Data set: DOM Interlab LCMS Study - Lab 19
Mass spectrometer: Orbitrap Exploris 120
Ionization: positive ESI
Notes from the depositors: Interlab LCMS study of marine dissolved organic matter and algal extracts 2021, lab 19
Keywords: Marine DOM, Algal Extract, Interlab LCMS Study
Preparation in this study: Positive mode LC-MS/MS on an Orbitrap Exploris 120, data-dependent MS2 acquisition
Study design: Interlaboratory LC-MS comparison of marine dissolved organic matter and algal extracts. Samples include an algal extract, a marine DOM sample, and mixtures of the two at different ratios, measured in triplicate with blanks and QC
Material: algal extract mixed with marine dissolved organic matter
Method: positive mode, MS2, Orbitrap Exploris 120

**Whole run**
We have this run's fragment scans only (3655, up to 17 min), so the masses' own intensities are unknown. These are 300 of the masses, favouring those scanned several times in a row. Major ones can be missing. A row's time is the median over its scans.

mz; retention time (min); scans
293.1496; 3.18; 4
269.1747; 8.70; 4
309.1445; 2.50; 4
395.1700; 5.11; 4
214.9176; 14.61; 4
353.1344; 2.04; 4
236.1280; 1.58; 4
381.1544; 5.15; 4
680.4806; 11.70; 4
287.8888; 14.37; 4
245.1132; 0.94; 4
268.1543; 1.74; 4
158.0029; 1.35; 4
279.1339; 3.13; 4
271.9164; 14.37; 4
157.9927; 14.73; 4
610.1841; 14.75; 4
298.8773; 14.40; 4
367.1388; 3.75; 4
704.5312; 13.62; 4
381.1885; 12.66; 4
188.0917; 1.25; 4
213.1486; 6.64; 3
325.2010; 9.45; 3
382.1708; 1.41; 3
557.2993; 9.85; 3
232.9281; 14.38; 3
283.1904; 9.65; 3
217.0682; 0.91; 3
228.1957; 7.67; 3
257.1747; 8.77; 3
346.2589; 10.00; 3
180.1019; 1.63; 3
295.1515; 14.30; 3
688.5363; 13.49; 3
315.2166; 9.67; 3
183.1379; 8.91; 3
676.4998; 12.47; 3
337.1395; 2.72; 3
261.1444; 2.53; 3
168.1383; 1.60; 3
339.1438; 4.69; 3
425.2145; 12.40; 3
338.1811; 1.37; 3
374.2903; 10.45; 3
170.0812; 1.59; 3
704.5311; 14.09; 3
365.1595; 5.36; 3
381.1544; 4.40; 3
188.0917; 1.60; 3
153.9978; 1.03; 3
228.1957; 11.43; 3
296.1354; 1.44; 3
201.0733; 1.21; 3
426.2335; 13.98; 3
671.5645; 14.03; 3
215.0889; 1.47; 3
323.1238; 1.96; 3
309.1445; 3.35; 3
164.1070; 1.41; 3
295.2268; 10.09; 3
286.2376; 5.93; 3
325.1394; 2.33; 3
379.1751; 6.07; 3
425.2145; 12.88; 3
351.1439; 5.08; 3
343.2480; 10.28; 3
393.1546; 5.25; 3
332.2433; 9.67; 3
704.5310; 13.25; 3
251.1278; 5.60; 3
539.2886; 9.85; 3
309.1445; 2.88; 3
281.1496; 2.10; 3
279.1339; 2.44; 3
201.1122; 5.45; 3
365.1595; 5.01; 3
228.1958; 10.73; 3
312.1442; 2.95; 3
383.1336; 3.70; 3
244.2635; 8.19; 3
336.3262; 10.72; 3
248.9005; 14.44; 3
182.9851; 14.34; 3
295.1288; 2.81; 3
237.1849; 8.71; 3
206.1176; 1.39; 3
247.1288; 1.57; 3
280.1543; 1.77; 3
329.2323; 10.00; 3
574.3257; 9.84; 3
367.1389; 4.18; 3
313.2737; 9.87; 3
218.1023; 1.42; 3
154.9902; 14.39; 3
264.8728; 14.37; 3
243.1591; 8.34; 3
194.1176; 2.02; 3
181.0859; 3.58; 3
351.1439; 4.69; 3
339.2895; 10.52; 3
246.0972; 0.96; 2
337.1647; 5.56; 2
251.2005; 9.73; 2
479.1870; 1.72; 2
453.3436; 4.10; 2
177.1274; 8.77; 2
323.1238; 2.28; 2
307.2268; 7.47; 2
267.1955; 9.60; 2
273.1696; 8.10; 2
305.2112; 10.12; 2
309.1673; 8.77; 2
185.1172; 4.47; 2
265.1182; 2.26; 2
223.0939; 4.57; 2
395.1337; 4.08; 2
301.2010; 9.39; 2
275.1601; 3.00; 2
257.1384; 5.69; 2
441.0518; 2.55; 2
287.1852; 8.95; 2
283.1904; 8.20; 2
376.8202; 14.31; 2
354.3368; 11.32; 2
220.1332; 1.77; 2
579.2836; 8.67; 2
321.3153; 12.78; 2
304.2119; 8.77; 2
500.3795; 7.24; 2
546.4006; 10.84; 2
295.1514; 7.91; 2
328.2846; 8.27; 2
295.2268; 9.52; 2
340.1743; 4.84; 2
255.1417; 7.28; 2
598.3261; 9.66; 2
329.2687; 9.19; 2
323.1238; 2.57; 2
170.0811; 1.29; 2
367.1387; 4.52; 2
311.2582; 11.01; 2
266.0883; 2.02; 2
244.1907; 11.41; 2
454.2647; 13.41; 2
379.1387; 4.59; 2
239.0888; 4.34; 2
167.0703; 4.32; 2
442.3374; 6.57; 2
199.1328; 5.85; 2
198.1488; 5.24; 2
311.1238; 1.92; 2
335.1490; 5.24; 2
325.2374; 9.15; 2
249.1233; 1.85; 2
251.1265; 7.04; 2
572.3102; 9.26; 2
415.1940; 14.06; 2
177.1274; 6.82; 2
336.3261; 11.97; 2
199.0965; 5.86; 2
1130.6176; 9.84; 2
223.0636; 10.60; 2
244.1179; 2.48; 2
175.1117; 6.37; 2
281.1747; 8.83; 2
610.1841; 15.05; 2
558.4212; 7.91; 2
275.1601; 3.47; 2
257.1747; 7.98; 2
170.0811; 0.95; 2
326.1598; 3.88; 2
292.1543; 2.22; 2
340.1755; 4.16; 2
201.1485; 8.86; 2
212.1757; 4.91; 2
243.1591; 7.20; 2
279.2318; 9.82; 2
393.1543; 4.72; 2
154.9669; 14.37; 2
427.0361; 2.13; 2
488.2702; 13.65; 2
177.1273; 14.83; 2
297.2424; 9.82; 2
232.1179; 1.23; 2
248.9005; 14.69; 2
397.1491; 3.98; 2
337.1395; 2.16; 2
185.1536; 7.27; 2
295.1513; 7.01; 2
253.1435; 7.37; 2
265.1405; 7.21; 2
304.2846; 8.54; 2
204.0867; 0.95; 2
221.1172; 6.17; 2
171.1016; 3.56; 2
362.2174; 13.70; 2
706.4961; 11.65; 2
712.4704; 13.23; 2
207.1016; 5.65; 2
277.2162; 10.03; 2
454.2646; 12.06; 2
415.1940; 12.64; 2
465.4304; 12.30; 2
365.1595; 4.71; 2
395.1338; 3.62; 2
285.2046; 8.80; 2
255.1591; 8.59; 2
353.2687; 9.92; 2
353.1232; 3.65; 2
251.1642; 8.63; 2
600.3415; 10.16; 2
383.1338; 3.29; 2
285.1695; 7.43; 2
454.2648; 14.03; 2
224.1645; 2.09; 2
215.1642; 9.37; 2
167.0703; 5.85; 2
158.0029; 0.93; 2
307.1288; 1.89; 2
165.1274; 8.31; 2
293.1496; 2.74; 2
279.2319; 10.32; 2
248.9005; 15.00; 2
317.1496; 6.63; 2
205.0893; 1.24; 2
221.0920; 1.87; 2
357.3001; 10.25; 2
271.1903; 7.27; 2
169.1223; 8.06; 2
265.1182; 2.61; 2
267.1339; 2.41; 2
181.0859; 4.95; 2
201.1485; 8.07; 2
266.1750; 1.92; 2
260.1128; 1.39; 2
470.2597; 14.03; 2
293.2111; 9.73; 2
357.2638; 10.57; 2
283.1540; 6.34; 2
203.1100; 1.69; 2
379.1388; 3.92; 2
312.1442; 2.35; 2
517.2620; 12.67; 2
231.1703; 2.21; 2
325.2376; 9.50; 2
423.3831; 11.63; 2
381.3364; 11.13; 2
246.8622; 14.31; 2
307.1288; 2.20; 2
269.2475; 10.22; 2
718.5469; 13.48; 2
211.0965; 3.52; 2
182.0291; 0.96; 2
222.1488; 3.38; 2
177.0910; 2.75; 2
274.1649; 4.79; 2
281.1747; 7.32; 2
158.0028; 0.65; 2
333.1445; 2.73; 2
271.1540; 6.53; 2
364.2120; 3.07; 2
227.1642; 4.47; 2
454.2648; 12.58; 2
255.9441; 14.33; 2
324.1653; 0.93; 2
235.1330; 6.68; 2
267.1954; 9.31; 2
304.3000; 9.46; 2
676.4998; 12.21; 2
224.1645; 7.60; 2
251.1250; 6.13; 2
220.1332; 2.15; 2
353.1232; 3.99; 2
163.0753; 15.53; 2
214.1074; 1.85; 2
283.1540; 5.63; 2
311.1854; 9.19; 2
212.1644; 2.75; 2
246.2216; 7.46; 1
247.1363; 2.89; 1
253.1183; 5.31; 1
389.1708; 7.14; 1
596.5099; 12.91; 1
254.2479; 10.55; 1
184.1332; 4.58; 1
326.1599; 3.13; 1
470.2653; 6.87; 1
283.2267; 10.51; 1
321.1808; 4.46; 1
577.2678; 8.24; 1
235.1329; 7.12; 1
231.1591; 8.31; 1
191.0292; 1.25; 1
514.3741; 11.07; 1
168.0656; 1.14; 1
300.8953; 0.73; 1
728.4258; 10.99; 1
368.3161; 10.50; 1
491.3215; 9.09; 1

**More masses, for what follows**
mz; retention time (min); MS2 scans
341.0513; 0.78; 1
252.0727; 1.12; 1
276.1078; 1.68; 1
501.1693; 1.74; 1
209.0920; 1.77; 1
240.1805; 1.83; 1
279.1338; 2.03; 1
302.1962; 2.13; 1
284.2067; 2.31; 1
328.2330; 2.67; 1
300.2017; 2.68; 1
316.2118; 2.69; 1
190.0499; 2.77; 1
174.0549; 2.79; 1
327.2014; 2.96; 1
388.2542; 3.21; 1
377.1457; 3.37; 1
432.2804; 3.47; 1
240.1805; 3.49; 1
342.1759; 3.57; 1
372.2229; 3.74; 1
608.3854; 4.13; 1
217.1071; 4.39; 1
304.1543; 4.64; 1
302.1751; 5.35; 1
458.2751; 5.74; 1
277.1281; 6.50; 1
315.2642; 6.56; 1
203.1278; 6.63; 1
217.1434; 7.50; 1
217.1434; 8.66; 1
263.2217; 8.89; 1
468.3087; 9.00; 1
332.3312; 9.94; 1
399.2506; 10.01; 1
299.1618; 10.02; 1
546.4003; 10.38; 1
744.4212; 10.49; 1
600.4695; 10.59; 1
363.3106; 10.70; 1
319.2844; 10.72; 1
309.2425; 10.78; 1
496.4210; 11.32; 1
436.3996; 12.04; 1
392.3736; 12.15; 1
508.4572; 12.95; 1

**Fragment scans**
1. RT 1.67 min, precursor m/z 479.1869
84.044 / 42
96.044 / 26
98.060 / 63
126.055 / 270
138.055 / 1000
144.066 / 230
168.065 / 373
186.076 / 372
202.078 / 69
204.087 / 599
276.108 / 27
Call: Likely (NAG)(NAM)-None, CC(=O)NC1C(OC2C(CO)OC(O)C(NC(C)=O)C2OC(C)C(=O)O)OC(CO)C(O)C1O or a close isomer (C19H32N2O13, [M+H-H2O]+). Likely class: Organooxygen compounds.
Peaks: 84.044 C4H6NO+; 98.060 C5H8NO+; 126.055 C6H8NO2+; 138.055 C7H8NO2+; 144.066 C6H10NO3+; 168.065 C8H10NO3+; 186.076 C8H12NO4+; 204.087 C8H14NO5+
Structure candidates, most likely first: (NAG)(NAM)-None, CC(=O)NC1C(OC2C(CO)OC(O)C(NC(C)=O)C2OC(C)C(=O)O)OC(CO)C(O)C1O as [M+H-H2O]+, p=0.40; (NAG)(anNAM)-None, CC(=O)NC1C(OC2C3COC(O3)C(NC(C)=O)C2OC(C)C(=O)O)OC(CO)C(O)C1O as [M+H]+, p=0.07; beta-MurNAc-(1->4)-GlcpNAc, CC(=O)NC1C(O)OC(CO)C(OC2OC(CO)C(O)C(OC(C)C(=O)O)C2NC(C)=O)C1O as [M+H-H2O]+, p=0.07; CC(=O)NC1C(OC(=O)C(C)OC2C(O)C(CO)OC(O)C2NC(C)=O)OC(CO)C(O)C1O as [M+H-H2O]+, p=0.03; none of these, p=0.43

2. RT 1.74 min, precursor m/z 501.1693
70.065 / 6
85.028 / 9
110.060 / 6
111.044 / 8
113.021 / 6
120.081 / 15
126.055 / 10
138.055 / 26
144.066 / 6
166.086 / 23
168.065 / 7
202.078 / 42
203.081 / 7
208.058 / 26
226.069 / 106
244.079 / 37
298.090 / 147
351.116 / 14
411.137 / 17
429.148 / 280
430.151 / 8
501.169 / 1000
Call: Likely (NAG)(anNAM)-None, CC(=O)NC1C(OC2C3COC(O3)C(NC(C)=O)C2OC(C)C(=O)O)OC(CO)C(O)C1O (C19H30N2O12, [M+Na]+).
Peaks: 120.081 C8H10N+; 138.055 C7H8NO2+; 166.086 C9H12NO2+; 208.058 C8H11NNaO4+; 226.069 C8H13NNaO5+; 244.079 C8H15NNaO6+; 298.090 C11H17NNaO7+; 351.116 C14H20N2NaO7+; 411.137 C16H24N2NaO9+; 429.148 C16H26N2NaO10+; 501.169 precursor
Structure candidates for C19H30N2O12 [M+Na]+, most likely first: (NAG)(anNAM)-None, CC(=O)NC1C(OC2C3COC(O3)C(NC(C)=O)C2OC(C)C(=O)O)OC(CO)C(O)C1O, p=0.76; none of these, p=0.24

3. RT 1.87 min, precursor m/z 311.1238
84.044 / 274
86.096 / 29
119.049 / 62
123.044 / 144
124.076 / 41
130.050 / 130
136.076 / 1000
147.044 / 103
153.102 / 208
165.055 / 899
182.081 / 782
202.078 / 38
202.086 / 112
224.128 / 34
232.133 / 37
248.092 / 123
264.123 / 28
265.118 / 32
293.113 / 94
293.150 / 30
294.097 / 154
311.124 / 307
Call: Level 2: Glutamyltyrosine | C14H18N2O6 | [M+H]+ | NC(CCC(=O)NC(Cc1ccc(O)cc1)C(=O)O)C(=O)O No standard was run, so an isomer is possible. Class: Organic acids and derivatives / Carboxylic acids and derivatives.
Peaks: 84.044 C4H6NO+; 119.049 C8H7O+; 123.044 C7H7O2+; 130.050 C5H8NO3+; 136.076 C8H10NO+ tyrosine immonium; 147.044 C9H7O2+; 165.055 C9H9O3+; 182.081 C9H12NO3+; 248.092 C13H14NO4+; 294.097 C14H16NO6+; 311.124 precursor

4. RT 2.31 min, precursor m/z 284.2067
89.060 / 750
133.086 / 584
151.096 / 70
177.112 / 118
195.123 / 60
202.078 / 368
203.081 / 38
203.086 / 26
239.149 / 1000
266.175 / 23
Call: [M+NH4]+ of C12H26O6; best candidate, uncertain: 3,6,9,12,15-Pentaoxaheptadecan-1-ol, CCOCCOCCOCCOCCOCCO. Likely class: Organooxygen compounds.
Peaks: 89.060 C4H9O2+; 133.086 C6H13O3+; 151.096 C6H15O4+; 195.123 C8H19O5+; 239.149 C10H23O6+
Structure candidates for C12H26O6 [M+NH4]+, most likely first: 3,6,9,12,15-Pentaoxaheptadecan-1-ol, CCOCCOCCOCCOCCOCCO, p=0.53; none of these, p=0.47

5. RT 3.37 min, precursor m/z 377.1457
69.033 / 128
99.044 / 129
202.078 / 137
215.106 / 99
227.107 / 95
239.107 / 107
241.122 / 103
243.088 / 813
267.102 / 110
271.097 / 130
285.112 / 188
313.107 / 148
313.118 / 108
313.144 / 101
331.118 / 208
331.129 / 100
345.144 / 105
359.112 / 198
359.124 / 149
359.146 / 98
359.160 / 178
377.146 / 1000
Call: [M+H]+ of C17H20N4O6; best candidate, uncertain: Riboflavin, Cc1cc2nc3c(=O)[nH]c(=O)nc-3n(CC(O)C(O)C(O)CO)c2cc1C. Likely class: Pteridines and derivatives.
Peaks: 69.033 C4H5O+; 99.044 C5H7O2+; 215.106 C14H15O2+; 227.107 C15H15O2+; 243.088 C12H11N4O2+; 359.112 C17H17N3O6+•; 377.146 precursor
Structure candidates for C17H20N4O6 [M+H]+, most likely first: Riboflavin, Cc1cc2nc3c(=O)[nH]c(=O)nc-3n(CC(O)C(O)C(O)CO)c2cc1C, p=0.61; Cc1ccc2c(nc3c(=O)[nH]c(=O)nc-3n2CC(O)C(O)C(O)CO)c1C, p=0.06; none of these, p=0.33

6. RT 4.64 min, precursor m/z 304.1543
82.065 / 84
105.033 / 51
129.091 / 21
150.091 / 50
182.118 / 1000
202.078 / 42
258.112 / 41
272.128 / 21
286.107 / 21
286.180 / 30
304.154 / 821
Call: C17H21NO4, seen as [M+H]+. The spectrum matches Cocaine, COC(=O)C1C(OC(=O)c2ccccc2)CC2CCC1N2C (MSI level 2). Compound class: Benzene and substituted derivatives.
Peaks: 82.065 C5H8N+; 105.033 C7H5O+ benzoyl; 150.091 C9H12NO+; 182.118 C10H16NO2+; 272.128 C16H18NO3+; 304.154 precursor

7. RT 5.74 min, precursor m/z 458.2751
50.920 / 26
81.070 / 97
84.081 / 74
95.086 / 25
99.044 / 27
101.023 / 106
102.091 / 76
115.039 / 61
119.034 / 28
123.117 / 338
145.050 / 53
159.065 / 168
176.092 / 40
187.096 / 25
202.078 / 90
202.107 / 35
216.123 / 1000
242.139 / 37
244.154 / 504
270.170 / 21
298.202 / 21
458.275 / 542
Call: [M+H]+ of C23H39NO8; best candidate, uncertain: CCCOC(=O)CCC(=O)OC1CC(C)(C)N(CCOC(=O)CCC(=O)OC)C(C)(C)C1. Likely class: Carboxylic acids and derivatives.
Peaks: 81.070 C6H9+; 84.081 C5H10N+; 101.023 C4H5O3+; 102.091 C5H12NO+; 115.039 C5H7O3+; 123.117 C9H15+; 145.050 C6H9O4+; 159.065 C7H11O4+; 176.092 C7H14NO4+; 216.123 C10H18NO4+; 244.154 C12H22NO4+; 458.275 precursor
Structure candidates for C23H39NO8 [M+H]+, most likely first: CCCOC(=O)CCC(=O)OC1CC(C)(C)N(CCOC(=O)CCC(=O)OC)C(C)(C)C1, p=0.64; none of these, p=0.36

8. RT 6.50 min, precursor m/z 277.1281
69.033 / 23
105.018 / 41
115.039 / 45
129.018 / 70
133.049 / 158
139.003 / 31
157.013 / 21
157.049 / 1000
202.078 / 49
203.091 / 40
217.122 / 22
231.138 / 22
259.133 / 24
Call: [M+H]+, C12H20O7, CCOC(=O)CC(O)(CC(=O)OCC)C(=O)OCC, Triethyl citrate [level 2] No standard was run, so an isomer is possible. Belongs to Organic acids and derivatives > Carboxylic acids and derivatives.
Peaks: 105.018 C3H5O4+; 115.039 C5H7O3+; 129.018 C5H5O4+; 133.049 C5H9O4+; 157.049 C7H9O4+; 203.091 C9H15O5+

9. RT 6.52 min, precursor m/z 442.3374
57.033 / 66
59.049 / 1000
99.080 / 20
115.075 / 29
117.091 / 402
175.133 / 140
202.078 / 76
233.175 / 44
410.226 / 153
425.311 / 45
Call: Likely PPG (7), CC(O)COC(C)COC(C)COC(C)COC(C)COC(C)COC(C)CO (C21H44O8, [M+NH4]+). Likely class: Organooxygen compounds.
Peaks: 57.033 C3H5O+; 59.049 C3H7O+; 117.091 C6H13O2+; 175.133 C9H19O3+; 233.175 C12H25O4+; 425.311 C21H45O8+
Structure candidates for C21H44O8 [M+NH4]+, most likely first: PPG (7), CC(O)COC(C)COC(C)COC(C)COC(C)COC(C)COC(C)CO, p=0.85; CC(O)COCC(C)OCC(C)OCC(C)OCC(C)OCC(C)OCC(C)O, p=0.03; none of these, p=0.12

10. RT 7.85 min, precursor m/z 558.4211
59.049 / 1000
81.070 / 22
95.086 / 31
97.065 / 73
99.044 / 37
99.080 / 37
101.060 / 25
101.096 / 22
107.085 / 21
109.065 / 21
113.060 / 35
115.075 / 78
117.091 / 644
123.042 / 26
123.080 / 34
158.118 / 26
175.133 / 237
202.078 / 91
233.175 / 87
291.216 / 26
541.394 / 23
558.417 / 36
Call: Likely PPG (9), CC(O)COC(C)COC(C)COC(C)COC(C)COC(C)COC(C)COC(C)COC(C)CO (C27H56O10, [M+NH4]+). Likely class: Organooxygen compounds.
Peaks: 59.049 C3H7O+; 97.065 C6H9O+; 115.075 C6H11O2+; 117.091 C6H13O2+; 175.133 C9H19O3+; 233.175 C12H25O4+; 558.417 precursor
Structure candidates for C27H56O10 [M+NH4]+, most likely first: PPG (9), CC(O)COC(C)COC(C)COC(C)COC(C)COC(C)COC(C)COC(C)COC(C)CO, p=0.88; none of these, p=0.12

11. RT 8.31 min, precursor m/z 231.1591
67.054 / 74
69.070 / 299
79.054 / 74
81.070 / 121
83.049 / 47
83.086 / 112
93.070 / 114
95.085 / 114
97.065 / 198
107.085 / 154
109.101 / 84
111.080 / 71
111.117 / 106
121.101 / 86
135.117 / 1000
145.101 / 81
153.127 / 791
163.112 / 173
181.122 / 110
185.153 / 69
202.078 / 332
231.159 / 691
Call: [M+H]+ of C12H22O4; a weak lead is 11-methoxy-11-oxoundecanoic acid, COC(=O)CCCCCCCCCC(=O)O or something close to it.
Peaks: 67.054 C5H7+; 69.070 C5H9+; 79.054 C6H7+; 81.070 C6H9+; 83.049 C5H7O+; 83.086 C6H11+; 93.070 C7H9+; 95.085 C7H11+; 97.065 C6H9O+; 107.085 C8H11+; 109.101 C8H13+; 111.080 C7H11O+; 111.117 C8H15+; 135.117 C10H15+; 145.101 C11H13+; 153.127 C10H17O+; 163.112 C11H15O+; 181.122 C11H17O2+; 185.153 C11H21O2+; 231.159 precursor
Structure candidates for C12H22O4 [M+H]+, most likely first: 11-methoxy-11-oxoundecanoic acid, COC(=O)CCCCCCCCCC(=O)O, p=0.11; Dodecanedioic acid, O=C(O)CCCCCCCCCCC(=O)O, p=0.11; none of these, p=0.78

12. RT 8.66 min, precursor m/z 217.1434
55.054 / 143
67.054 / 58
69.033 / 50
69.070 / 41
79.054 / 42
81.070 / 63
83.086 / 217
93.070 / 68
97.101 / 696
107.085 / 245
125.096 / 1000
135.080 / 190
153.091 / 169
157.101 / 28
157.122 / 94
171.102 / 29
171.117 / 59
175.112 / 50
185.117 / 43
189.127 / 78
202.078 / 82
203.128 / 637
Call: Likely Dimethyl azelate, COC(=O)CCCCCCCC(=O)OC (C11H20O4, [M+H]+). Likely class: Fatty Acyls.
Peaks: 55.054 C4H7+; 67.054 C5H7+; 69.033 C4H5O+; 69.070 C5H9+; 79.054 C6H7+; 81.070 C6H9+; 83.086 C6H11+; 93.070 C7H9+; 97.101 C7H13+; 107.085 C8H11+; 125.096 C8H13O+; 135.080 C9H11O+; 153.091 C9H13O2+; 157.122 C9H17O2+; 185.117 C10H17O3+; 203.128 C10H19O4+
Structure candidates for C11H20O4 [M+H]+, most likely first: Dimethyl azelate, COC(=O)CCCCCCCC(=O)OC, p=0.70; 10-Methoxy-10-oxodecanoic acid, COC(=O)CCCCCCCCC(=O)O, p=0.04; none of these, p=0.26

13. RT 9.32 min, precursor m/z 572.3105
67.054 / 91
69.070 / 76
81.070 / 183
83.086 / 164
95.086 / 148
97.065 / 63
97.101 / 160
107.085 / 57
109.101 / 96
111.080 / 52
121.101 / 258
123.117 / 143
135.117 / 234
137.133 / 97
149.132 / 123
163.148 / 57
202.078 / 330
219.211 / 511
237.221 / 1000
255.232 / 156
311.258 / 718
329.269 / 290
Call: Likely the lipid SQMG 16:1 (C25H46O11S, [M+NH4]+).
Peaks: 67.054 C5H7+; 69.070 C5H9+; 81.070 C6H9+; 83.086 C6H11+; 95.086 C7H11+; 97.065 C6H9O+; 97.101 C7H13+; 107.085 C8H11+; 109.101 C8H13+; 111.080 C7H11O+; 123.117 C9H15+; 135.117 C10H15+; 137.133 C10H17+; 149.132 C11H17+; 163.148 C12H19+; 219.211 C16H27+; 237.221 C16H29O+; 255.232 C16H31O2+; 311.258 C19H35O3+; 329.269 C19H37O4+

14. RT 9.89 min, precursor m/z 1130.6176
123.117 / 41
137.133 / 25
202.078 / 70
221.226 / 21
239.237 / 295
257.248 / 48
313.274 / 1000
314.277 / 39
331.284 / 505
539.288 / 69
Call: Likely the lipid SQMG 16:0 (C25H48O11S, [2M+NH4]+). Another ion of the same compound would help confirm this.
Peaks: 123.117 C9H15+; 239.237 C16H31O+; 257.248 C16H33O2+; 313.274 C19H37O3+; 331.284 C19H39O4+

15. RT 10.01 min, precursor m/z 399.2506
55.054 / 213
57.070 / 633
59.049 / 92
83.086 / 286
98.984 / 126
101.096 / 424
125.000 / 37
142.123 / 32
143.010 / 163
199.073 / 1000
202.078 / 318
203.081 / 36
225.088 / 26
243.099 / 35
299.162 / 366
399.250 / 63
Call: Tri(butoxyethyl)phosphate, CCCCOCCOP(=O)(OCCOCCCC)OCCOCCCC; C18H39O7P, [M+H]+. No standard was run. Likely class: Organic phosphoric acids and derivatives.
Peaks: 55.054 C4H7+; 57.070 C4H9+; 59.049 C3H7O+; 83.086 C6H11+; 98.984 H4O4P+; 101.096 C6H13O+; 143.010 C2H8O5P+; 199.073 C6H16O5P+; 299.162 C12H28O6P+; 399.250 precursor
Structure candidates for C18H39O7P [M+H]+, most likely first: Tri(butoxyethyl)phosphate, CCCCOCCOP(=O)(OCCOCCCC)OCCOCCCC, p=0.97; none of these, p=0.03

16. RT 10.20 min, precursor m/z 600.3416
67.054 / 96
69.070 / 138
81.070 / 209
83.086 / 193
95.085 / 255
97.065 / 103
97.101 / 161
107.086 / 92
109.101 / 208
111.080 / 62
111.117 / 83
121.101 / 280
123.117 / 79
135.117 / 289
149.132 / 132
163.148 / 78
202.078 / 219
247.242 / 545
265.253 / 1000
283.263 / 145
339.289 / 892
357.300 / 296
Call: Tentatively the lipid SQMG 18:1 (C27H50O11S, [M+NH4]+).
Peaks: 67.054 C5H7+; 69.070 C5H9+; 81.070 C6H9+; 83.086 C6H11+; 95.085 C7H11+; 97.065 C6H9O+; 97.101 C7H13+; 107.086 C8H11+; 109.101 C8H13+; 111.080 C7H11O+; 111.117 C8H15+; 123.117 C9H15+; 135.117 C10H15+; 149.132 C11H17+; 163.148 C12H19+; 247.242 C18H31+; 265.253 C18H33O+; 283.263 C18H35O2+; 339.289 C21H39O3+; 357.300 C21H41O4+

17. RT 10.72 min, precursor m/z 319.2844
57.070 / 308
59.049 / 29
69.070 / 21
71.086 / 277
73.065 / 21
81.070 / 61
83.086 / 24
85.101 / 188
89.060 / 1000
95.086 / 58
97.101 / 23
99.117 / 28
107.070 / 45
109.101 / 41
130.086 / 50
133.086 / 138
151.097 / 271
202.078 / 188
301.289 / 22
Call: [M+H]+ of Triethylene Glycol Monododecyl Ether (C18H38O4); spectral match. CCCCCCCCCCCCOCCOCCOCCO Chain, branch and double-bond positions are not determined.
Peaks: 57.070 C4H9+; 71.086 C5H11+; 73.065 C4H9O+; 85.101 C6H13+; 97.101 C7H13+; 99.117 C7H15+; 107.070 C4H11O3+; 151.097 C6H15O4+

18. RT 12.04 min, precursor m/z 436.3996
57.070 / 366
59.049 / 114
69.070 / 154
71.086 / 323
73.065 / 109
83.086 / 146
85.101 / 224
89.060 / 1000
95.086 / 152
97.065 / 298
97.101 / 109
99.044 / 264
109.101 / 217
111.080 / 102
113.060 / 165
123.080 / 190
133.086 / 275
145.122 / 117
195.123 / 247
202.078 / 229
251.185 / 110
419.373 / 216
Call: [M+NH4]+ of C24H50O5; a weak lead is 2-[2-[2-(2-hexadecoxyethoxy)ethoxy]ethoxy]ethanol, CCCCCCCCCCCCCCCCOCCOCCOCCOCCO or something close to it. Likely class: Organooxygen compounds. This scan alone may not settle the call.
Peaks: 57.070 C4H9+; 59.049 C3H7O+; 69.070 C5H9+; 71.086 C5H11+; 73.065 C4H9O+; 83.086 C6H11+; 85.101 C6H13+; 95.086 C7H11+; 97.065 C6H9O+; 97.101 C7H13+; 99.044 C5H7O2+; 109.101 C8H13+; 111.080 C7H11O+; 113.060 C6H9O2+; 145.122 C8H17O2+; 195.123 C8H19O5+; 251.185 C12H27O5+; 419.373 C24H51O5+
Structure candidates for C24H50O5 [M+NH4]+, most likely first: 2-[2-[2-(2-hexadecoxyethoxy)ethoxy]ethoxy]ethanol, CCCCCCCCCCCCCCCCOCCOCCOCCOCCO, p=0.38; none of these, p=0.62

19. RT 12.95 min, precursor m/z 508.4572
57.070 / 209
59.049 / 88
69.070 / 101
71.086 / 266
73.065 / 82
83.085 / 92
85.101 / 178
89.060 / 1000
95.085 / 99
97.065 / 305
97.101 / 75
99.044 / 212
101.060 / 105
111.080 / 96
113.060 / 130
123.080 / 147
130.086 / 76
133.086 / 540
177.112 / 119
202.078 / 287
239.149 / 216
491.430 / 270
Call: [M+NH4]+ of C28H58O6; a weak lead is 2-[2-[2-[2-(2-octadecoxyethoxy)ethoxy]ethoxy]ethoxy]ethanol, CCCCCCCCCCCCCCCCCCOCCOCCOCCOCCOCCO or something close to it.
Peaks: 57.070 C4H9+; 59.049 C3H7O+; 69.070 C5H9+; 71.086 C5H11+; 73.065 C4H9O+; 83.085 C6H11+; 85.101 C6H13+; 95.085 C7H11+; 97.065 C6H9O+; 97.101 C7H13+; 99.044 C5H7O2+; 101.060 C5H9O2+; 111.080 C7H11O+; 113.060 C6H9O2+; 239.149 C10H23O6+; 491.430 C28H59O6+
Structure candidates for C28H58O6 [M+NH4]+, most likely first: 2-[2-[2-[2-(2-octadecoxyethoxy)ethoxy]ethoxy]ethoxy]ethanol, CCCCCCCCCCCCCCCCCCOCCOCCOCCOCCOCCO, p=0.32; none of these, p=0.68

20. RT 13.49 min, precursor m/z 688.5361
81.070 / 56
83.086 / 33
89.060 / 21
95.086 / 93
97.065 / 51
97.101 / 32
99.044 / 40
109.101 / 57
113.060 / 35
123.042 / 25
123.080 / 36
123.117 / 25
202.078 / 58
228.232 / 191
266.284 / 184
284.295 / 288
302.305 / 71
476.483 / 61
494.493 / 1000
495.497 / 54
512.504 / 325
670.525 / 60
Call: Likely alpha-glucuronyl ceramide, CCCCCCCCCCCCCCCC(O)C(COC1OC(C(=O)O)C(O)C(O)C1O)NC(=O)CCCCCCCCCCCCC or a close isomer (C38H73NO9, [M+H]+). Likely class: Sphingolipids.
Peaks: 81.070 C6H9+; 95.086 C7H11+; 97.065 C6H9O+; 99.044 C5H7O2+; 109.101 C8H13+; 228.232 C14H30NO+; 266.284 C18H36N+; 284.295 C18H38NO+; 302.305 C18H40NO2+; 476.483 C32H62NO+; 494.493 C32H64NO2+; 512.504 C32H66NO3+; 670.525 C38H72NO8+

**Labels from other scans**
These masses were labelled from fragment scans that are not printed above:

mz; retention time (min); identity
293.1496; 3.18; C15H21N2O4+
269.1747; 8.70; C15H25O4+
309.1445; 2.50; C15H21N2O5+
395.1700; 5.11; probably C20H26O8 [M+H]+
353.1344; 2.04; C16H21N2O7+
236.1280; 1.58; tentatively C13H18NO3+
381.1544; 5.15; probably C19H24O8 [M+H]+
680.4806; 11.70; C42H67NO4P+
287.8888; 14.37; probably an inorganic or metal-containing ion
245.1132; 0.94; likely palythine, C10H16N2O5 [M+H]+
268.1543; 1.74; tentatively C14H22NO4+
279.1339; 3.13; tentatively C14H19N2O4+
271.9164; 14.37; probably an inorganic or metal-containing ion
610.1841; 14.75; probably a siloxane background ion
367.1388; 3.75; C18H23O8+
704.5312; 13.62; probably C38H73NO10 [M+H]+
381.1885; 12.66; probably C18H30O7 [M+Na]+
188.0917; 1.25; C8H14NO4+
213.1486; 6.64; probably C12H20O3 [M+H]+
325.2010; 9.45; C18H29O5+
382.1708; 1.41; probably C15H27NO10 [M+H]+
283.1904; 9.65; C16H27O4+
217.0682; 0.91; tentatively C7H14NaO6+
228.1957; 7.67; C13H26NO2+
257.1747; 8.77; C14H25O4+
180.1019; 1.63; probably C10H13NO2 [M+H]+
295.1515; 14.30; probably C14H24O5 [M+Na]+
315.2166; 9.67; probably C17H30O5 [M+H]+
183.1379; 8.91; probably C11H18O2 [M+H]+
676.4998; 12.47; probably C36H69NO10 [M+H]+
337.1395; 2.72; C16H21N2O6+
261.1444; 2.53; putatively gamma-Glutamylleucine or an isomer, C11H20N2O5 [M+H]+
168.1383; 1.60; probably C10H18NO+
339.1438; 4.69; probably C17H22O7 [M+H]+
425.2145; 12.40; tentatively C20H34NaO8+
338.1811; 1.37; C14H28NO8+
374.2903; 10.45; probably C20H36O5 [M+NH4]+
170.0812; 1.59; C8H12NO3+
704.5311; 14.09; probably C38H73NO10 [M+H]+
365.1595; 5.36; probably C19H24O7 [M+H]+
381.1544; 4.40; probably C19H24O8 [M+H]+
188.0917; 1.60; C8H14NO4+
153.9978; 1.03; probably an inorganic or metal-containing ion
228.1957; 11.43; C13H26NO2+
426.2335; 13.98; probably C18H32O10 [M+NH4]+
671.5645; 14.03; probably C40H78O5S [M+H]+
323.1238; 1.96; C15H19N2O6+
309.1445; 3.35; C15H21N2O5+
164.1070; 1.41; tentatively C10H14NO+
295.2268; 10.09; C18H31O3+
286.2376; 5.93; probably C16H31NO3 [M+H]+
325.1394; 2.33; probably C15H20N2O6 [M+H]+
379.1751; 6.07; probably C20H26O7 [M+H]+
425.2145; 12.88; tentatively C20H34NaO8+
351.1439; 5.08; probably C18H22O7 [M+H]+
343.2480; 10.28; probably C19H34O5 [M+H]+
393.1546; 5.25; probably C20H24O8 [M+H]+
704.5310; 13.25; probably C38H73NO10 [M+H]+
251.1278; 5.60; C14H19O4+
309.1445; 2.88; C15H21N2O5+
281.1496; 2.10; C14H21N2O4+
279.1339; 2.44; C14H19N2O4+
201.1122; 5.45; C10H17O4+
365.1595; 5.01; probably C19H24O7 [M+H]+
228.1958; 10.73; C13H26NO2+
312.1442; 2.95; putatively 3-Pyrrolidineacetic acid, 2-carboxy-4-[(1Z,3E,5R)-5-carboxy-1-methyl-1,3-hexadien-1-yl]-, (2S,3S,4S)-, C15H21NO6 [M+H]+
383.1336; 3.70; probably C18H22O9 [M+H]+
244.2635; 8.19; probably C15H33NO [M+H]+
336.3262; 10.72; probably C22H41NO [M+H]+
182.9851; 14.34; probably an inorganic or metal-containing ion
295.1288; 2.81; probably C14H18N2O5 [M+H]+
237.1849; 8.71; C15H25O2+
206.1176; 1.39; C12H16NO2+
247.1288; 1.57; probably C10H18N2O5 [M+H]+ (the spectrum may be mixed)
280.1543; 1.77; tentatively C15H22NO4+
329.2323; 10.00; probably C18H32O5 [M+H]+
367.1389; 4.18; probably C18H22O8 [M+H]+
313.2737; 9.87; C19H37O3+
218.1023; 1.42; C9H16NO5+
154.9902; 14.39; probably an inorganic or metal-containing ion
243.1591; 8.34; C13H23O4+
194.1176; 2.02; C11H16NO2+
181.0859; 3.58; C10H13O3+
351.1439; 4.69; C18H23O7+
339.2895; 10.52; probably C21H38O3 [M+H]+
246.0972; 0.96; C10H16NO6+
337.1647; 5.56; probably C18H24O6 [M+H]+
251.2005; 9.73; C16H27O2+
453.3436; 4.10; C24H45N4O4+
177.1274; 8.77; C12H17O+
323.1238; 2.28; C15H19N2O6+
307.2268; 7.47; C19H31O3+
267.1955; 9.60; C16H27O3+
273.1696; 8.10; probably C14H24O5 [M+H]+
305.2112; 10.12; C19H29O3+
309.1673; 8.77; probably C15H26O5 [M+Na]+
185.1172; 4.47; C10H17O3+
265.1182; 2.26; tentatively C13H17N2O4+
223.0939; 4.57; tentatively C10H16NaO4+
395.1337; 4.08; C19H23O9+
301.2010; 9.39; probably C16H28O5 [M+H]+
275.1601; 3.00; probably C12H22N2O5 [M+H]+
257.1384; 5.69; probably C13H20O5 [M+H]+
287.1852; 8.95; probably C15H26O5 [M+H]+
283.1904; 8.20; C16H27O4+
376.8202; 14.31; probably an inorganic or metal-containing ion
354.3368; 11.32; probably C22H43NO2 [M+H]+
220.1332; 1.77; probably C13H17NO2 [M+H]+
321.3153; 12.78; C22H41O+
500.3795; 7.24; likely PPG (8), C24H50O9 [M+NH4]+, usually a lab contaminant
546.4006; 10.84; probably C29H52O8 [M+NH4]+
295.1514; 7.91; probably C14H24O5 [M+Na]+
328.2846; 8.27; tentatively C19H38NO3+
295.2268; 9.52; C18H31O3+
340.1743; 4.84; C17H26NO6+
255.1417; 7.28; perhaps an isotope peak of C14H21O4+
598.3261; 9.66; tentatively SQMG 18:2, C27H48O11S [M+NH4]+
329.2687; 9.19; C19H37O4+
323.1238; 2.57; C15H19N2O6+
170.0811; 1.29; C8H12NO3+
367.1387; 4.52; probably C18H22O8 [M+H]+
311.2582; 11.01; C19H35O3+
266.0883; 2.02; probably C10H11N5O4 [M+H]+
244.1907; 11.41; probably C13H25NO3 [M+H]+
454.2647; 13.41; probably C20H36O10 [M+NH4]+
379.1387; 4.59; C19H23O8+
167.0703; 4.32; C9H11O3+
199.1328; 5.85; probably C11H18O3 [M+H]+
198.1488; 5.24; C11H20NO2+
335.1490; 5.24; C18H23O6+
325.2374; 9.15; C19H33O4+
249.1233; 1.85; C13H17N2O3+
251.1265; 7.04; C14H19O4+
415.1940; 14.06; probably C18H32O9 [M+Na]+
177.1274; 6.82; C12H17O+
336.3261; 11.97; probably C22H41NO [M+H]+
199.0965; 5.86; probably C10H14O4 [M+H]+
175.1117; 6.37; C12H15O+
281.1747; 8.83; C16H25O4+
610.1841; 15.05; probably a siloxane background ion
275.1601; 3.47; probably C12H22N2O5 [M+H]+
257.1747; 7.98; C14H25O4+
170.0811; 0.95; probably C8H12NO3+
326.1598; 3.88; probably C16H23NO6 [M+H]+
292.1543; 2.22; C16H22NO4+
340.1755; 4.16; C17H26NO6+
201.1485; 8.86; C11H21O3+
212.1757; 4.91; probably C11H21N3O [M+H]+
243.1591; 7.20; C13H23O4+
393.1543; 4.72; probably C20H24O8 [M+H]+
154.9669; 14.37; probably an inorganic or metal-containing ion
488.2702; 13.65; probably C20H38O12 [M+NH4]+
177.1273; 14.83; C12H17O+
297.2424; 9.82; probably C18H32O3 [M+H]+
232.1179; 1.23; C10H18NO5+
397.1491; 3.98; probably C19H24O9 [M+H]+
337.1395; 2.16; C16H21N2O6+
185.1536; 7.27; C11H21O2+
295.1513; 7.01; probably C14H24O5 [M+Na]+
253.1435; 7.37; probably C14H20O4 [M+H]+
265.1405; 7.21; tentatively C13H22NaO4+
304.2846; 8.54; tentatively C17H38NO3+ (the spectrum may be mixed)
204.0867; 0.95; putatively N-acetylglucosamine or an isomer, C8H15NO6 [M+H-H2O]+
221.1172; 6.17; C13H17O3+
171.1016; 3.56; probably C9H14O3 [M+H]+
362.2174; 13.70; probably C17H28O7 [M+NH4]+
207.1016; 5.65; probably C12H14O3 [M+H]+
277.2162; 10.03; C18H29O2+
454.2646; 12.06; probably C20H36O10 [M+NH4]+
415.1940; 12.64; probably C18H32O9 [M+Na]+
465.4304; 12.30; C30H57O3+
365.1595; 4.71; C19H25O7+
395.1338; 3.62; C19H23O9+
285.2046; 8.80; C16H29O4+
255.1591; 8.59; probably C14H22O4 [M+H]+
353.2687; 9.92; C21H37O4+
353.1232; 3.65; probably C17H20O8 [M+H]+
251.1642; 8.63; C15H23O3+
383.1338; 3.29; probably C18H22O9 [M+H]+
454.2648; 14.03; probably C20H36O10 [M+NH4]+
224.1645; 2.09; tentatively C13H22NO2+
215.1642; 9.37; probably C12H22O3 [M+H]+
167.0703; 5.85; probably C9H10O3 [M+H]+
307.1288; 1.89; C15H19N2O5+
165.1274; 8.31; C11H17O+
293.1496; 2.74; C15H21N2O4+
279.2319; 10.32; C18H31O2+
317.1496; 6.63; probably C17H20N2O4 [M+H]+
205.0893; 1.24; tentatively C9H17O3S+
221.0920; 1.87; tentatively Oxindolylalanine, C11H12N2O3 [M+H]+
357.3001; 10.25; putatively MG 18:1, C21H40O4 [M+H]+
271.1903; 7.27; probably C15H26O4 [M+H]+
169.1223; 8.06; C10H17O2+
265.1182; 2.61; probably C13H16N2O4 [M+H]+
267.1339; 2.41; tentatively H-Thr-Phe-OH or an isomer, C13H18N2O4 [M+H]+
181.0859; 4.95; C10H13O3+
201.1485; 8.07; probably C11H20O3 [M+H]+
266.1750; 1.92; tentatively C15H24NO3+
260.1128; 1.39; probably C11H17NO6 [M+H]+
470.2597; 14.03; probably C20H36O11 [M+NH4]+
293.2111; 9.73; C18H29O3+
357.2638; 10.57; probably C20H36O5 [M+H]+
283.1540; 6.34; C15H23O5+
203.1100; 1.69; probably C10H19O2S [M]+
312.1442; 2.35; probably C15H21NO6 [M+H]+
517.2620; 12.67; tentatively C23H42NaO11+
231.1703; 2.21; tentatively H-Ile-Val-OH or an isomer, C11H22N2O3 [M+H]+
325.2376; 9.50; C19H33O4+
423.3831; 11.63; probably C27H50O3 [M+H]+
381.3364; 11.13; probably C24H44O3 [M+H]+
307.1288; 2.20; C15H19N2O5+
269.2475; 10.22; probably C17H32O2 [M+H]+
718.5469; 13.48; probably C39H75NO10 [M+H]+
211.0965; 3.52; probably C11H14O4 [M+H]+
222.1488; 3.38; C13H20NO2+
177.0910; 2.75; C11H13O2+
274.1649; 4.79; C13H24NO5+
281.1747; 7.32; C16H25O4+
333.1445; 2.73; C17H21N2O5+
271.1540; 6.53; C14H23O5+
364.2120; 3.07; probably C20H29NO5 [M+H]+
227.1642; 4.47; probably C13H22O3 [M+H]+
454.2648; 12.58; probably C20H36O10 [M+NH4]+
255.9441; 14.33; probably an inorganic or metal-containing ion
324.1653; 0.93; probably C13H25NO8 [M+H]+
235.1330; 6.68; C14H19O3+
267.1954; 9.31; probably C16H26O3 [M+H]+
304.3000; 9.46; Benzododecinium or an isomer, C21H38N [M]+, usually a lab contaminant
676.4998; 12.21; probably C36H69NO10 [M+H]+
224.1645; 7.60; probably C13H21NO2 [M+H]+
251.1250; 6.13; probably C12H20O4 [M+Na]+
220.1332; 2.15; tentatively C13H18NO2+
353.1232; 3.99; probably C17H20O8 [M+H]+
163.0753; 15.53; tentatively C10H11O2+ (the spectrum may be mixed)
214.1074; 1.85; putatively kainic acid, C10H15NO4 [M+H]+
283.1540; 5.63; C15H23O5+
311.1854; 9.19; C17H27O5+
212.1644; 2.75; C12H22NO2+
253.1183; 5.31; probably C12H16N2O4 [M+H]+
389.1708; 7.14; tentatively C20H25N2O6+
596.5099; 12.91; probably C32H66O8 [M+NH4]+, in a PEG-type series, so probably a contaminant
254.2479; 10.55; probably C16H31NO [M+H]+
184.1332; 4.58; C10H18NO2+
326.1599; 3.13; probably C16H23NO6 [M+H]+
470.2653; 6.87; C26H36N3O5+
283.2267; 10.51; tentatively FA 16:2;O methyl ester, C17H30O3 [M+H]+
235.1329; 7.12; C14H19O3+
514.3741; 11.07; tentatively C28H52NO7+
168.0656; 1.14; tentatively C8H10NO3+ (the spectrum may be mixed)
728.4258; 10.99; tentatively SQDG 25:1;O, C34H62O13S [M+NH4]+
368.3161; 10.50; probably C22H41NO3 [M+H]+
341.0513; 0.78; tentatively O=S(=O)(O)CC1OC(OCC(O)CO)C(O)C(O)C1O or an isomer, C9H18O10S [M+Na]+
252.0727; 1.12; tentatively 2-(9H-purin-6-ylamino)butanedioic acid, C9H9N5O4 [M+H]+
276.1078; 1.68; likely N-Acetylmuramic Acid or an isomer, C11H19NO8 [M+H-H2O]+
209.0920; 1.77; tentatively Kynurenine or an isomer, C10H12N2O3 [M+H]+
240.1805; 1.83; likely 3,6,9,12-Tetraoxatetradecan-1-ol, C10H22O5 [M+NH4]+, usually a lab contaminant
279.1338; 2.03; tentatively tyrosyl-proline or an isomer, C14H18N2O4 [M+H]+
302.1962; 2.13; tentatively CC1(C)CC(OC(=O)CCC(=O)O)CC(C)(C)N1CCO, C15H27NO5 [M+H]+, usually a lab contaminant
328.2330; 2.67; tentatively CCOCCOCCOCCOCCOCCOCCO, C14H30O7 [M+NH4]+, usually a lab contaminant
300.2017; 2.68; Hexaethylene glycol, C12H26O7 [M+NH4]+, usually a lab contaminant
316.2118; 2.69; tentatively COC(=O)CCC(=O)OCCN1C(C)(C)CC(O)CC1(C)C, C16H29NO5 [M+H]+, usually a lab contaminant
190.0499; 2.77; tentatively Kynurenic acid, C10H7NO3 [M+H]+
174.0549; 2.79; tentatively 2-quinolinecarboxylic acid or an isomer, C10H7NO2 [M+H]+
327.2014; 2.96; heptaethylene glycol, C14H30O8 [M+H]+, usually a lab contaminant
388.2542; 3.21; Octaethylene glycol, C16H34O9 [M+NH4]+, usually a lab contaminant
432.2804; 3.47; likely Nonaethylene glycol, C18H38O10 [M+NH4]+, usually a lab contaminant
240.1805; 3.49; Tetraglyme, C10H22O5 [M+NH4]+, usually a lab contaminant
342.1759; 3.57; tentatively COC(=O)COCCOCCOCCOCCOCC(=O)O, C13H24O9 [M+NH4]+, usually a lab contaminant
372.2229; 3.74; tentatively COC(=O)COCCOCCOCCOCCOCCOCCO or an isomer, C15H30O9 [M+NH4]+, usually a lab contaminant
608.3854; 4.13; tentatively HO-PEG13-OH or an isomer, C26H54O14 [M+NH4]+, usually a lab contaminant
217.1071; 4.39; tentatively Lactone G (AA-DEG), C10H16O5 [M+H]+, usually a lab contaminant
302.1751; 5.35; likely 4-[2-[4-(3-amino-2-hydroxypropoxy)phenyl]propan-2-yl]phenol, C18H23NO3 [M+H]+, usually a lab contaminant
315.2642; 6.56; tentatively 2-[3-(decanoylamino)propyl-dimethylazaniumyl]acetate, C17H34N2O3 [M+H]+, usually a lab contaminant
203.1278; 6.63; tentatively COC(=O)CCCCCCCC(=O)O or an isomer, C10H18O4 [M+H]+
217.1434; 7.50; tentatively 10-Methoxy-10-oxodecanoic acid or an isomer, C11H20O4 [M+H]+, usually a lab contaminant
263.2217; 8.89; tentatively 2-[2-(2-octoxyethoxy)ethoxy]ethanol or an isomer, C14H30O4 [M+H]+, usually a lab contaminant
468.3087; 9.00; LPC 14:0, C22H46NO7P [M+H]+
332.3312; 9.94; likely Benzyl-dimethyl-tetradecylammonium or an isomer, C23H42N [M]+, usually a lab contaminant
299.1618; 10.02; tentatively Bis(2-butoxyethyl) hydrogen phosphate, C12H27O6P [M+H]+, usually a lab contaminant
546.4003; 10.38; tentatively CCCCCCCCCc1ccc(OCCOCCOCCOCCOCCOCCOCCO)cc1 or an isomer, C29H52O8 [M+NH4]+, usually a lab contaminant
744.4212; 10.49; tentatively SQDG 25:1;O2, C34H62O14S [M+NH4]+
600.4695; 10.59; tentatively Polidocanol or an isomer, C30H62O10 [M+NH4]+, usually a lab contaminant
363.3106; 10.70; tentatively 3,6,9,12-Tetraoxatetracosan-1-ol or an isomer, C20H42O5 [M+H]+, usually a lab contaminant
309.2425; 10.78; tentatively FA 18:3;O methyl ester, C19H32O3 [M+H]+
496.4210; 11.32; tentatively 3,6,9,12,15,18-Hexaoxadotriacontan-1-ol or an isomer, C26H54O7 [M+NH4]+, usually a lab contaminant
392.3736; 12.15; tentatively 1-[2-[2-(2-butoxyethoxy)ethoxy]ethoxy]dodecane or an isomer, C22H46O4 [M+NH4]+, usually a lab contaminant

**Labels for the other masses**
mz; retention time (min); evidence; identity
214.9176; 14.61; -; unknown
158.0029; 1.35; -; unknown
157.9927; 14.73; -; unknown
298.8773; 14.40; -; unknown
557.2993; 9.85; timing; probably [M+H]+ of the molecule that gives 1130.6176 (likely SQMG 16:0)
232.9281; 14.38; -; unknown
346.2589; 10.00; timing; probably [M+NH4]+ of the molecule that gives 329.2323 (C18H32O5)
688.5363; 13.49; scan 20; likely alpha-glucuronyl ceramide or an isomer, C38H73NO9 [M+H]+
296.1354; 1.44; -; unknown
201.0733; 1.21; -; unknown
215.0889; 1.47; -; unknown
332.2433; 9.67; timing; probably [M+NH4]+ of the molecule that gives 315.2166 (C17H30O5)
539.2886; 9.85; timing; probably [M+H-H2O]+ of the molecule that gives 1130.6176 (likely SQMG 16:0)
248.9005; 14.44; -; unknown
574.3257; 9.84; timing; probably [M+NH4]+ of the molecule that gives 1130.6176 (likely SQMG 16:0)
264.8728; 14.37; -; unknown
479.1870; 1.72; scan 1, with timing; likely (NAG)(NAM)-None or an isomer, C19H32N2O13 [M+H-H2O]+, though it may just be [M+H]+ of the molecule that gives 501.1693 (likely (NAG)(anNAM)-None)
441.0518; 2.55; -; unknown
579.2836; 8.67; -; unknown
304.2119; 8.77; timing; probably [M+NH4]+ of the molecule that gives 309.1673 (C15H26O5)
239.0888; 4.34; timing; probably [M+Na]+ of the molecule that gives 217.1071 (tentatively Lactone G (AA-DEG)), usually a lab contaminant
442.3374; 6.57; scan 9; likely PPG (7), C21H44O8 [M+NH4]+, usually a lab contaminant
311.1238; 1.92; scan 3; putatively Glutamyltyrosine, C14H18N2O6 [M+H]+
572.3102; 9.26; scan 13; likely SQMG 16:1, C25H46O11S [M+NH4]+
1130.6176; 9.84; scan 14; likely SQMG 16:0, C25H48O11S [2M+NH4]+
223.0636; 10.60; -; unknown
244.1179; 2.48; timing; probably [M+H-NH3]+ of the molecule that gives 261.1444 (putatively gamma-Glutamylleucine or an isomer)
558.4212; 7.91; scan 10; likely PPG (9), C27H56O10 [M+NH4]+, usually a lab contaminant
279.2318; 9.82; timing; probably [M+H-H2O]+ of the molecule that gives 297.2424 (C18H32O3)
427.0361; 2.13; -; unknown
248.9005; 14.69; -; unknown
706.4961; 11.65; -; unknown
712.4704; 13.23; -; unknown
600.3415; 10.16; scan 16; tentatively SQMG 18:1, C27H50O11S [M+NH4]+
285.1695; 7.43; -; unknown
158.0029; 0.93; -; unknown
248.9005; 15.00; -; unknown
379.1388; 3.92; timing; probably [M+H-H2O]+ of the molecule that gives 397.1491 (C19H24O9)
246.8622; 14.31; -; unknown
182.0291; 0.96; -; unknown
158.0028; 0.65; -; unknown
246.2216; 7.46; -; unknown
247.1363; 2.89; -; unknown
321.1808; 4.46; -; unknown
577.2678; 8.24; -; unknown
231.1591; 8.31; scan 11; tentatively 11-methoxy-11-oxoundecanoic acid or an isomer, C12H22O4 [M+H]+
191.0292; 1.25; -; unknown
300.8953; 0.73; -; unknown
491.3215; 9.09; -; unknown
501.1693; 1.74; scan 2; likely (NAG)(anNAM)-None, C19H30N2O12 [M+Na]+
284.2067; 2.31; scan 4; tentatively 3,6,9,12,15-Pentaoxaheptadecan-1-ol, C12H26O6 [M+NH4]+, usually a lab contaminant
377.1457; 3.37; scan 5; tentatively Riboflavin, C17H20N4O6 [M+H]+
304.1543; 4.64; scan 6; putatively Cocaine, C17H21NO4 [M+H]+
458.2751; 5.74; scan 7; tentatively CCCOC(=O)CCC(=O)OC1CC(C)(C)N(CCOC(=O)CCC(=O)OC)C(C)(C)C1, C23H39NO8 [M+H]+, usually a lab contaminant
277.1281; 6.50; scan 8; putatively Triethyl citrate, C12H20O7 [M+H]+, usually a lab contaminant
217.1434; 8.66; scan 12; likely Dimethyl azelate, C11H20O4 [M+H]+
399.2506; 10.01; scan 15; Tri(butoxyethyl)phosphate, C18H39O7P [M+H]+, usually a lab contaminant
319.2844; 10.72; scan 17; putatively Triethylene Glycol Monododecyl Ether or an isomer, C18H38O4 [M+H]+, usually a lab contaminant
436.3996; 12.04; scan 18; tentatively 2-[2-[2-(2-hexadecoxyethoxy)ethoxy]ethoxy]ethanol or an isomer, C24H50O5 [M+NH4]+, usually a lab contaminant
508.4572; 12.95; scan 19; tentatively 2-[2-[2-[2-(2-octadecoxyethoxy)ethoxy]ethoxy]ethoxy]ethanol or an isomer, C28H58O6 [M+NH4]+, usually a lab contaminant

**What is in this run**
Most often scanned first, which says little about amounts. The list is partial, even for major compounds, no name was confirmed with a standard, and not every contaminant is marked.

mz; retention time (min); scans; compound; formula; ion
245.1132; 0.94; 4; likely palythine; C10H16N2O5; [M+H]+
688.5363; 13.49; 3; likely alpha-glucuronyl ceramide or an isomer; C38H73NO9; [M+H]+
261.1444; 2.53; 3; putatively gamma-Glutamylleucine or an isomer; C11H20N2O5; [M+H]+
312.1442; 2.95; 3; putatively 3-Pyrrolidineacetic acid, 2-carboxy-4-[(1Z,3E,5R)-5-carboxy-1-methyl-1,3-hexadien-1-yl]-, (2S,3S,4S)-; C15H21NO6; [M+H]+
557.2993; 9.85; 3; likely SQMG 16:0; C25H48O11S; probably [M+H]+
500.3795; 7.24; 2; likely PPG (8), usually a lab contaminant; C24H50O9; [M+NH4]+
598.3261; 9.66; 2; tentatively SQMG 18:2; C27H48O11S; [M+NH4]+
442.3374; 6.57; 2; likely PPG (7), usually a lab contaminant; C21H44O8; [M+NH4]+
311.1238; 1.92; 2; putatively Glutamyltyrosine; C14H18N2O6; [M+H]+
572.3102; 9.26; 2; likely SQMG 16:1; C25H46O11S; [M+NH4]+
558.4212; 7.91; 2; likely PPG (9), usually a lab contaminant; C27H56O10; [M+NH4]+
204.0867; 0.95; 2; putatively N-acetylglucosamine or an isomer; C8H15NO6; [M+H-H2O]+
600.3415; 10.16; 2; tentatively SQMG 18:1; C27H50O11S; [M+NH4]+
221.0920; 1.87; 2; tentatively Oxindolylalanine; C11H12N2O3; [M+H]+
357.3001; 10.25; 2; putatively MG 18:1; C21H40O4; [M+H]+
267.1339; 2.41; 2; tentatively H-Thr-Phe-OH or an isomer; C13H18N2O4; [M+H]+
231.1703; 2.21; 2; tentatively H-Ile-Val-OH or an isomer; C11H22N2O3; [M+H]+
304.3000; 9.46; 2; Benzododecinium or an isomer, usually a lab contaminant; C21H38N; [M]+
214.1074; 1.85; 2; putatively kainic acid; C10H15NO4; [M+H]+
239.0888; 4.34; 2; tentatively Lactone G (AA-DEG), usually a lab contaminant; C10H16O5; probably [M+Na]+
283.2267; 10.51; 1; tentatively FA 16:2;O methyl ester; C17H30O3; [M+H]+
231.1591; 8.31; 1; tentatively 11-methoxy-11-oxoundecanoic acid or an isomer; C12H22O4; [M+H]+
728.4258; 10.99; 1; tentatively SQDG 25:1;O; C34H62O13S; [M+NH4]+
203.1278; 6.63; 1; tentatively COC(=O)CCCCCCCC(=O)O or an isomer; C10H18O4; [M+H]+
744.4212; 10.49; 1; tentatively SQDG 25:1;O2; C34H62O14S; [M+NH4]+
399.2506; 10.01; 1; Tri(butoxyethyl)phosphate, usually a lab contaminant; C18H39O7P; [M+H]+
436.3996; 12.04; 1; tentatively 2-[2-[2-(2-hexadecoxyethoxy)ethoxy]ethoxy]ethanol or an isomer, usually a lab contaminant; C24H50O5; [M+NH4]+
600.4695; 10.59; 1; tentatively Polidocanol or an isomer, usually a lab contaminant; C30H62O10; [M+NH4]+
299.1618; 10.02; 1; tentatively Bis(2-butoxyethyl) hydrogen phosphate, usually a lab contaminant; C12H27O6P; [M+H]+
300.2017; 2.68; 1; Hexaethylene glycol, usually a lab contaminant; C12H26O7; [M+NH4]+
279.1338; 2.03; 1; tentatively tyrosyl-proline or an isomer; C14H18N2O4; [M+H]+
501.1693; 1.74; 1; likely (NAG)(anNAM)-None; C19H30N2O12; [M+Na]+
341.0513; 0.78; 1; tentatively O=S(=O)(O)CC1OC(OCC(O)CO)C(O)C(O)C1O or an isomer; C9H18O10S; [M+Na]+
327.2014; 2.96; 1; heptaethylene glycol, usually a lab contaminant; C14H30O8; [M+H]+
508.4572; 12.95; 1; tentatively 2-[2-[2-[2-(2-octadecoxyethoxy)ethoxy]ethoxy]ethoxy]ethanol or an isomer, usually a lab contaminant; C28H58O6; [M+NH4]+
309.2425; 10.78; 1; tentatively FA 18:3;O methyl ester; C19H32O3; [M+H]+
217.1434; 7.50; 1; tentatively 10-Methoxy-10-oxodecanoic acid or an isomer, usually a lab contaminant; C11H20O4; [M+H]+
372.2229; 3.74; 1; tentatively COC(=O)COCCOCCOCCOCCOCCOCCO or an isomer, usually a lab contaminant; C15H30O9; [M+NH4]+
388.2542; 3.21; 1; Octaethylene glycol, usually a lab contaminant; C16H34O9; [M+NH4]+
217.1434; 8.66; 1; likely Dimethyl azelate; C11H20O4; [M+H]+
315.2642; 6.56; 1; tentatively 2-[3-(decanoylamino)propyl-dimethylazaniumyl]acetate, usually a lab contaminant; C17H34N2O3; [M+H]+
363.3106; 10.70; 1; tentatively 3,6,9,12-Tetraoxatetracosan-1-ol or an isomer, usually a lab contaminant; C20H42O5; [M+H]+
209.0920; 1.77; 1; tentatively Kynurenine or an isomer; C10H12N2O3; [M+H]+
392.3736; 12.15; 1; tentatively 1-[2-[2-(2-butoxyethoxy)ethoxy]ethoxy]dodecane or an isomer, usually a lab contaminant; C22H46O4; [M+NH4]+
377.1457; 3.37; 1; tentatively Riboflavin; C17H20N4O6; [M+H]+
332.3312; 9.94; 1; likely Benzyl-dimethyl-tetradecylammonium or an isomer, usually a lab contaminant; C23H42N; [M]+
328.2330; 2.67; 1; tentatively CCOCCOCCOCCOCCOCCOCCO, usually a lab contaminant; C14H30O7; [M+NH4]+
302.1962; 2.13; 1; tentatively CC1(C)CC(OC(=O)CCC(=O)O)CC(C)(C)N1CCO, usually a lab contaminant; C15H27NO5; [M+H]+
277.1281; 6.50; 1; putatively Triethyl citrate, usually a lab contaminant; C12H20O7; [M+H]+
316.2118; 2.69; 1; tentatively COC(=O)CCC(=O)OCCN1C(C)(C)CC(O)CC1(C)C, usually a lab contaminant; C16H29NO5; [M+H]+
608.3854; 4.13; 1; tentatively HO-PEG13-OH or an isomer, usually a lab contaminant; C26H54O14; [M+NH4]+
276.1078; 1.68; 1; likely N-Acetylmuramic Acid or an isomer; C11H19NO8; [M+H-H2O]+
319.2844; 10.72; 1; putatively Triethylene Glycol Monododecyl Ether or an isomer, usually a lab contaminant; C18H38O4; [M+H]+
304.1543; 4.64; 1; putatively Cocaine; C17H21NO4; [M+H]+
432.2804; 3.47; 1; likely Nonaethylene glycol, usually a lab contaminant; C18H38O10; [M+NH4]+
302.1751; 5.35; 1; likely 4-[2-[4-(3-amino-2-hydroxypropoxy)phenyl]propan-2-yl]phenol, usually a lab contaminant; C18H23NO3; [M+H]+
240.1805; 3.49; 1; Tetraglyme, usually a lab contaminant; C10H22O5; [M+NH4]+
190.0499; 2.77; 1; tentatively Kynurenic acid; C10H7NO3; [M+H]+
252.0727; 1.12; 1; tentatively 2-(9H-purin-6-ylamino)butanedioic acid; C9H9N5O4; [M+H]+
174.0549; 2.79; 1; tentatively 2-quinolinecarboxylic acid or an isomer; C10H7NO2; [M+H]+
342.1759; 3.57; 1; tentatively COC(=O)COCCOCCOCCOCCOCC(=O)O, usually a lab contaminant; C13H24O9; [M+NH4]+
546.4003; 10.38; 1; tentatively CCCCCCCCCc1ccc(OCCOCCOCCOCCOCCOCCOCCO)cc1 or an isomer, usually a lab contaminant; C29H52O8; [M+NH4]+
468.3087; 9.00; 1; LPC 14:0; C22H46NO7P; [M+H]+
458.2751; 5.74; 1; tentatively CCCOC(=O)CCC(=O)OC1CC(C)(C)N(CCOC(=O)CCC(=O)OC)C(C)(C)C1, usually a lab contaminant; C23H39NO8; [M+H]+
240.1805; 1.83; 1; likely 3,6,9,12-Tetraoxatetradecan-1-ol, usually a lab contaminant; C10H22O5; [M+NH4]+
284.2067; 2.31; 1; tentatively 3,6,9,12,15-Pentaoxaheptadecan-1-ol, usually a lab contaminant; C12H26O6; [M+NH4]+
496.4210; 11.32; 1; tentatively 3,6,9,12,15,18-Hexaoxadotriacontan-1-ol or an isomer, usually a lab contaminant; C26H54O7; [M+NH4]+
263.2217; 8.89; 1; tentatively 2-[2-(2-octoxyethoxy)ethoxy]ethanol or an isomer, usually a lab contaminant; C14H30O4; [M+H]+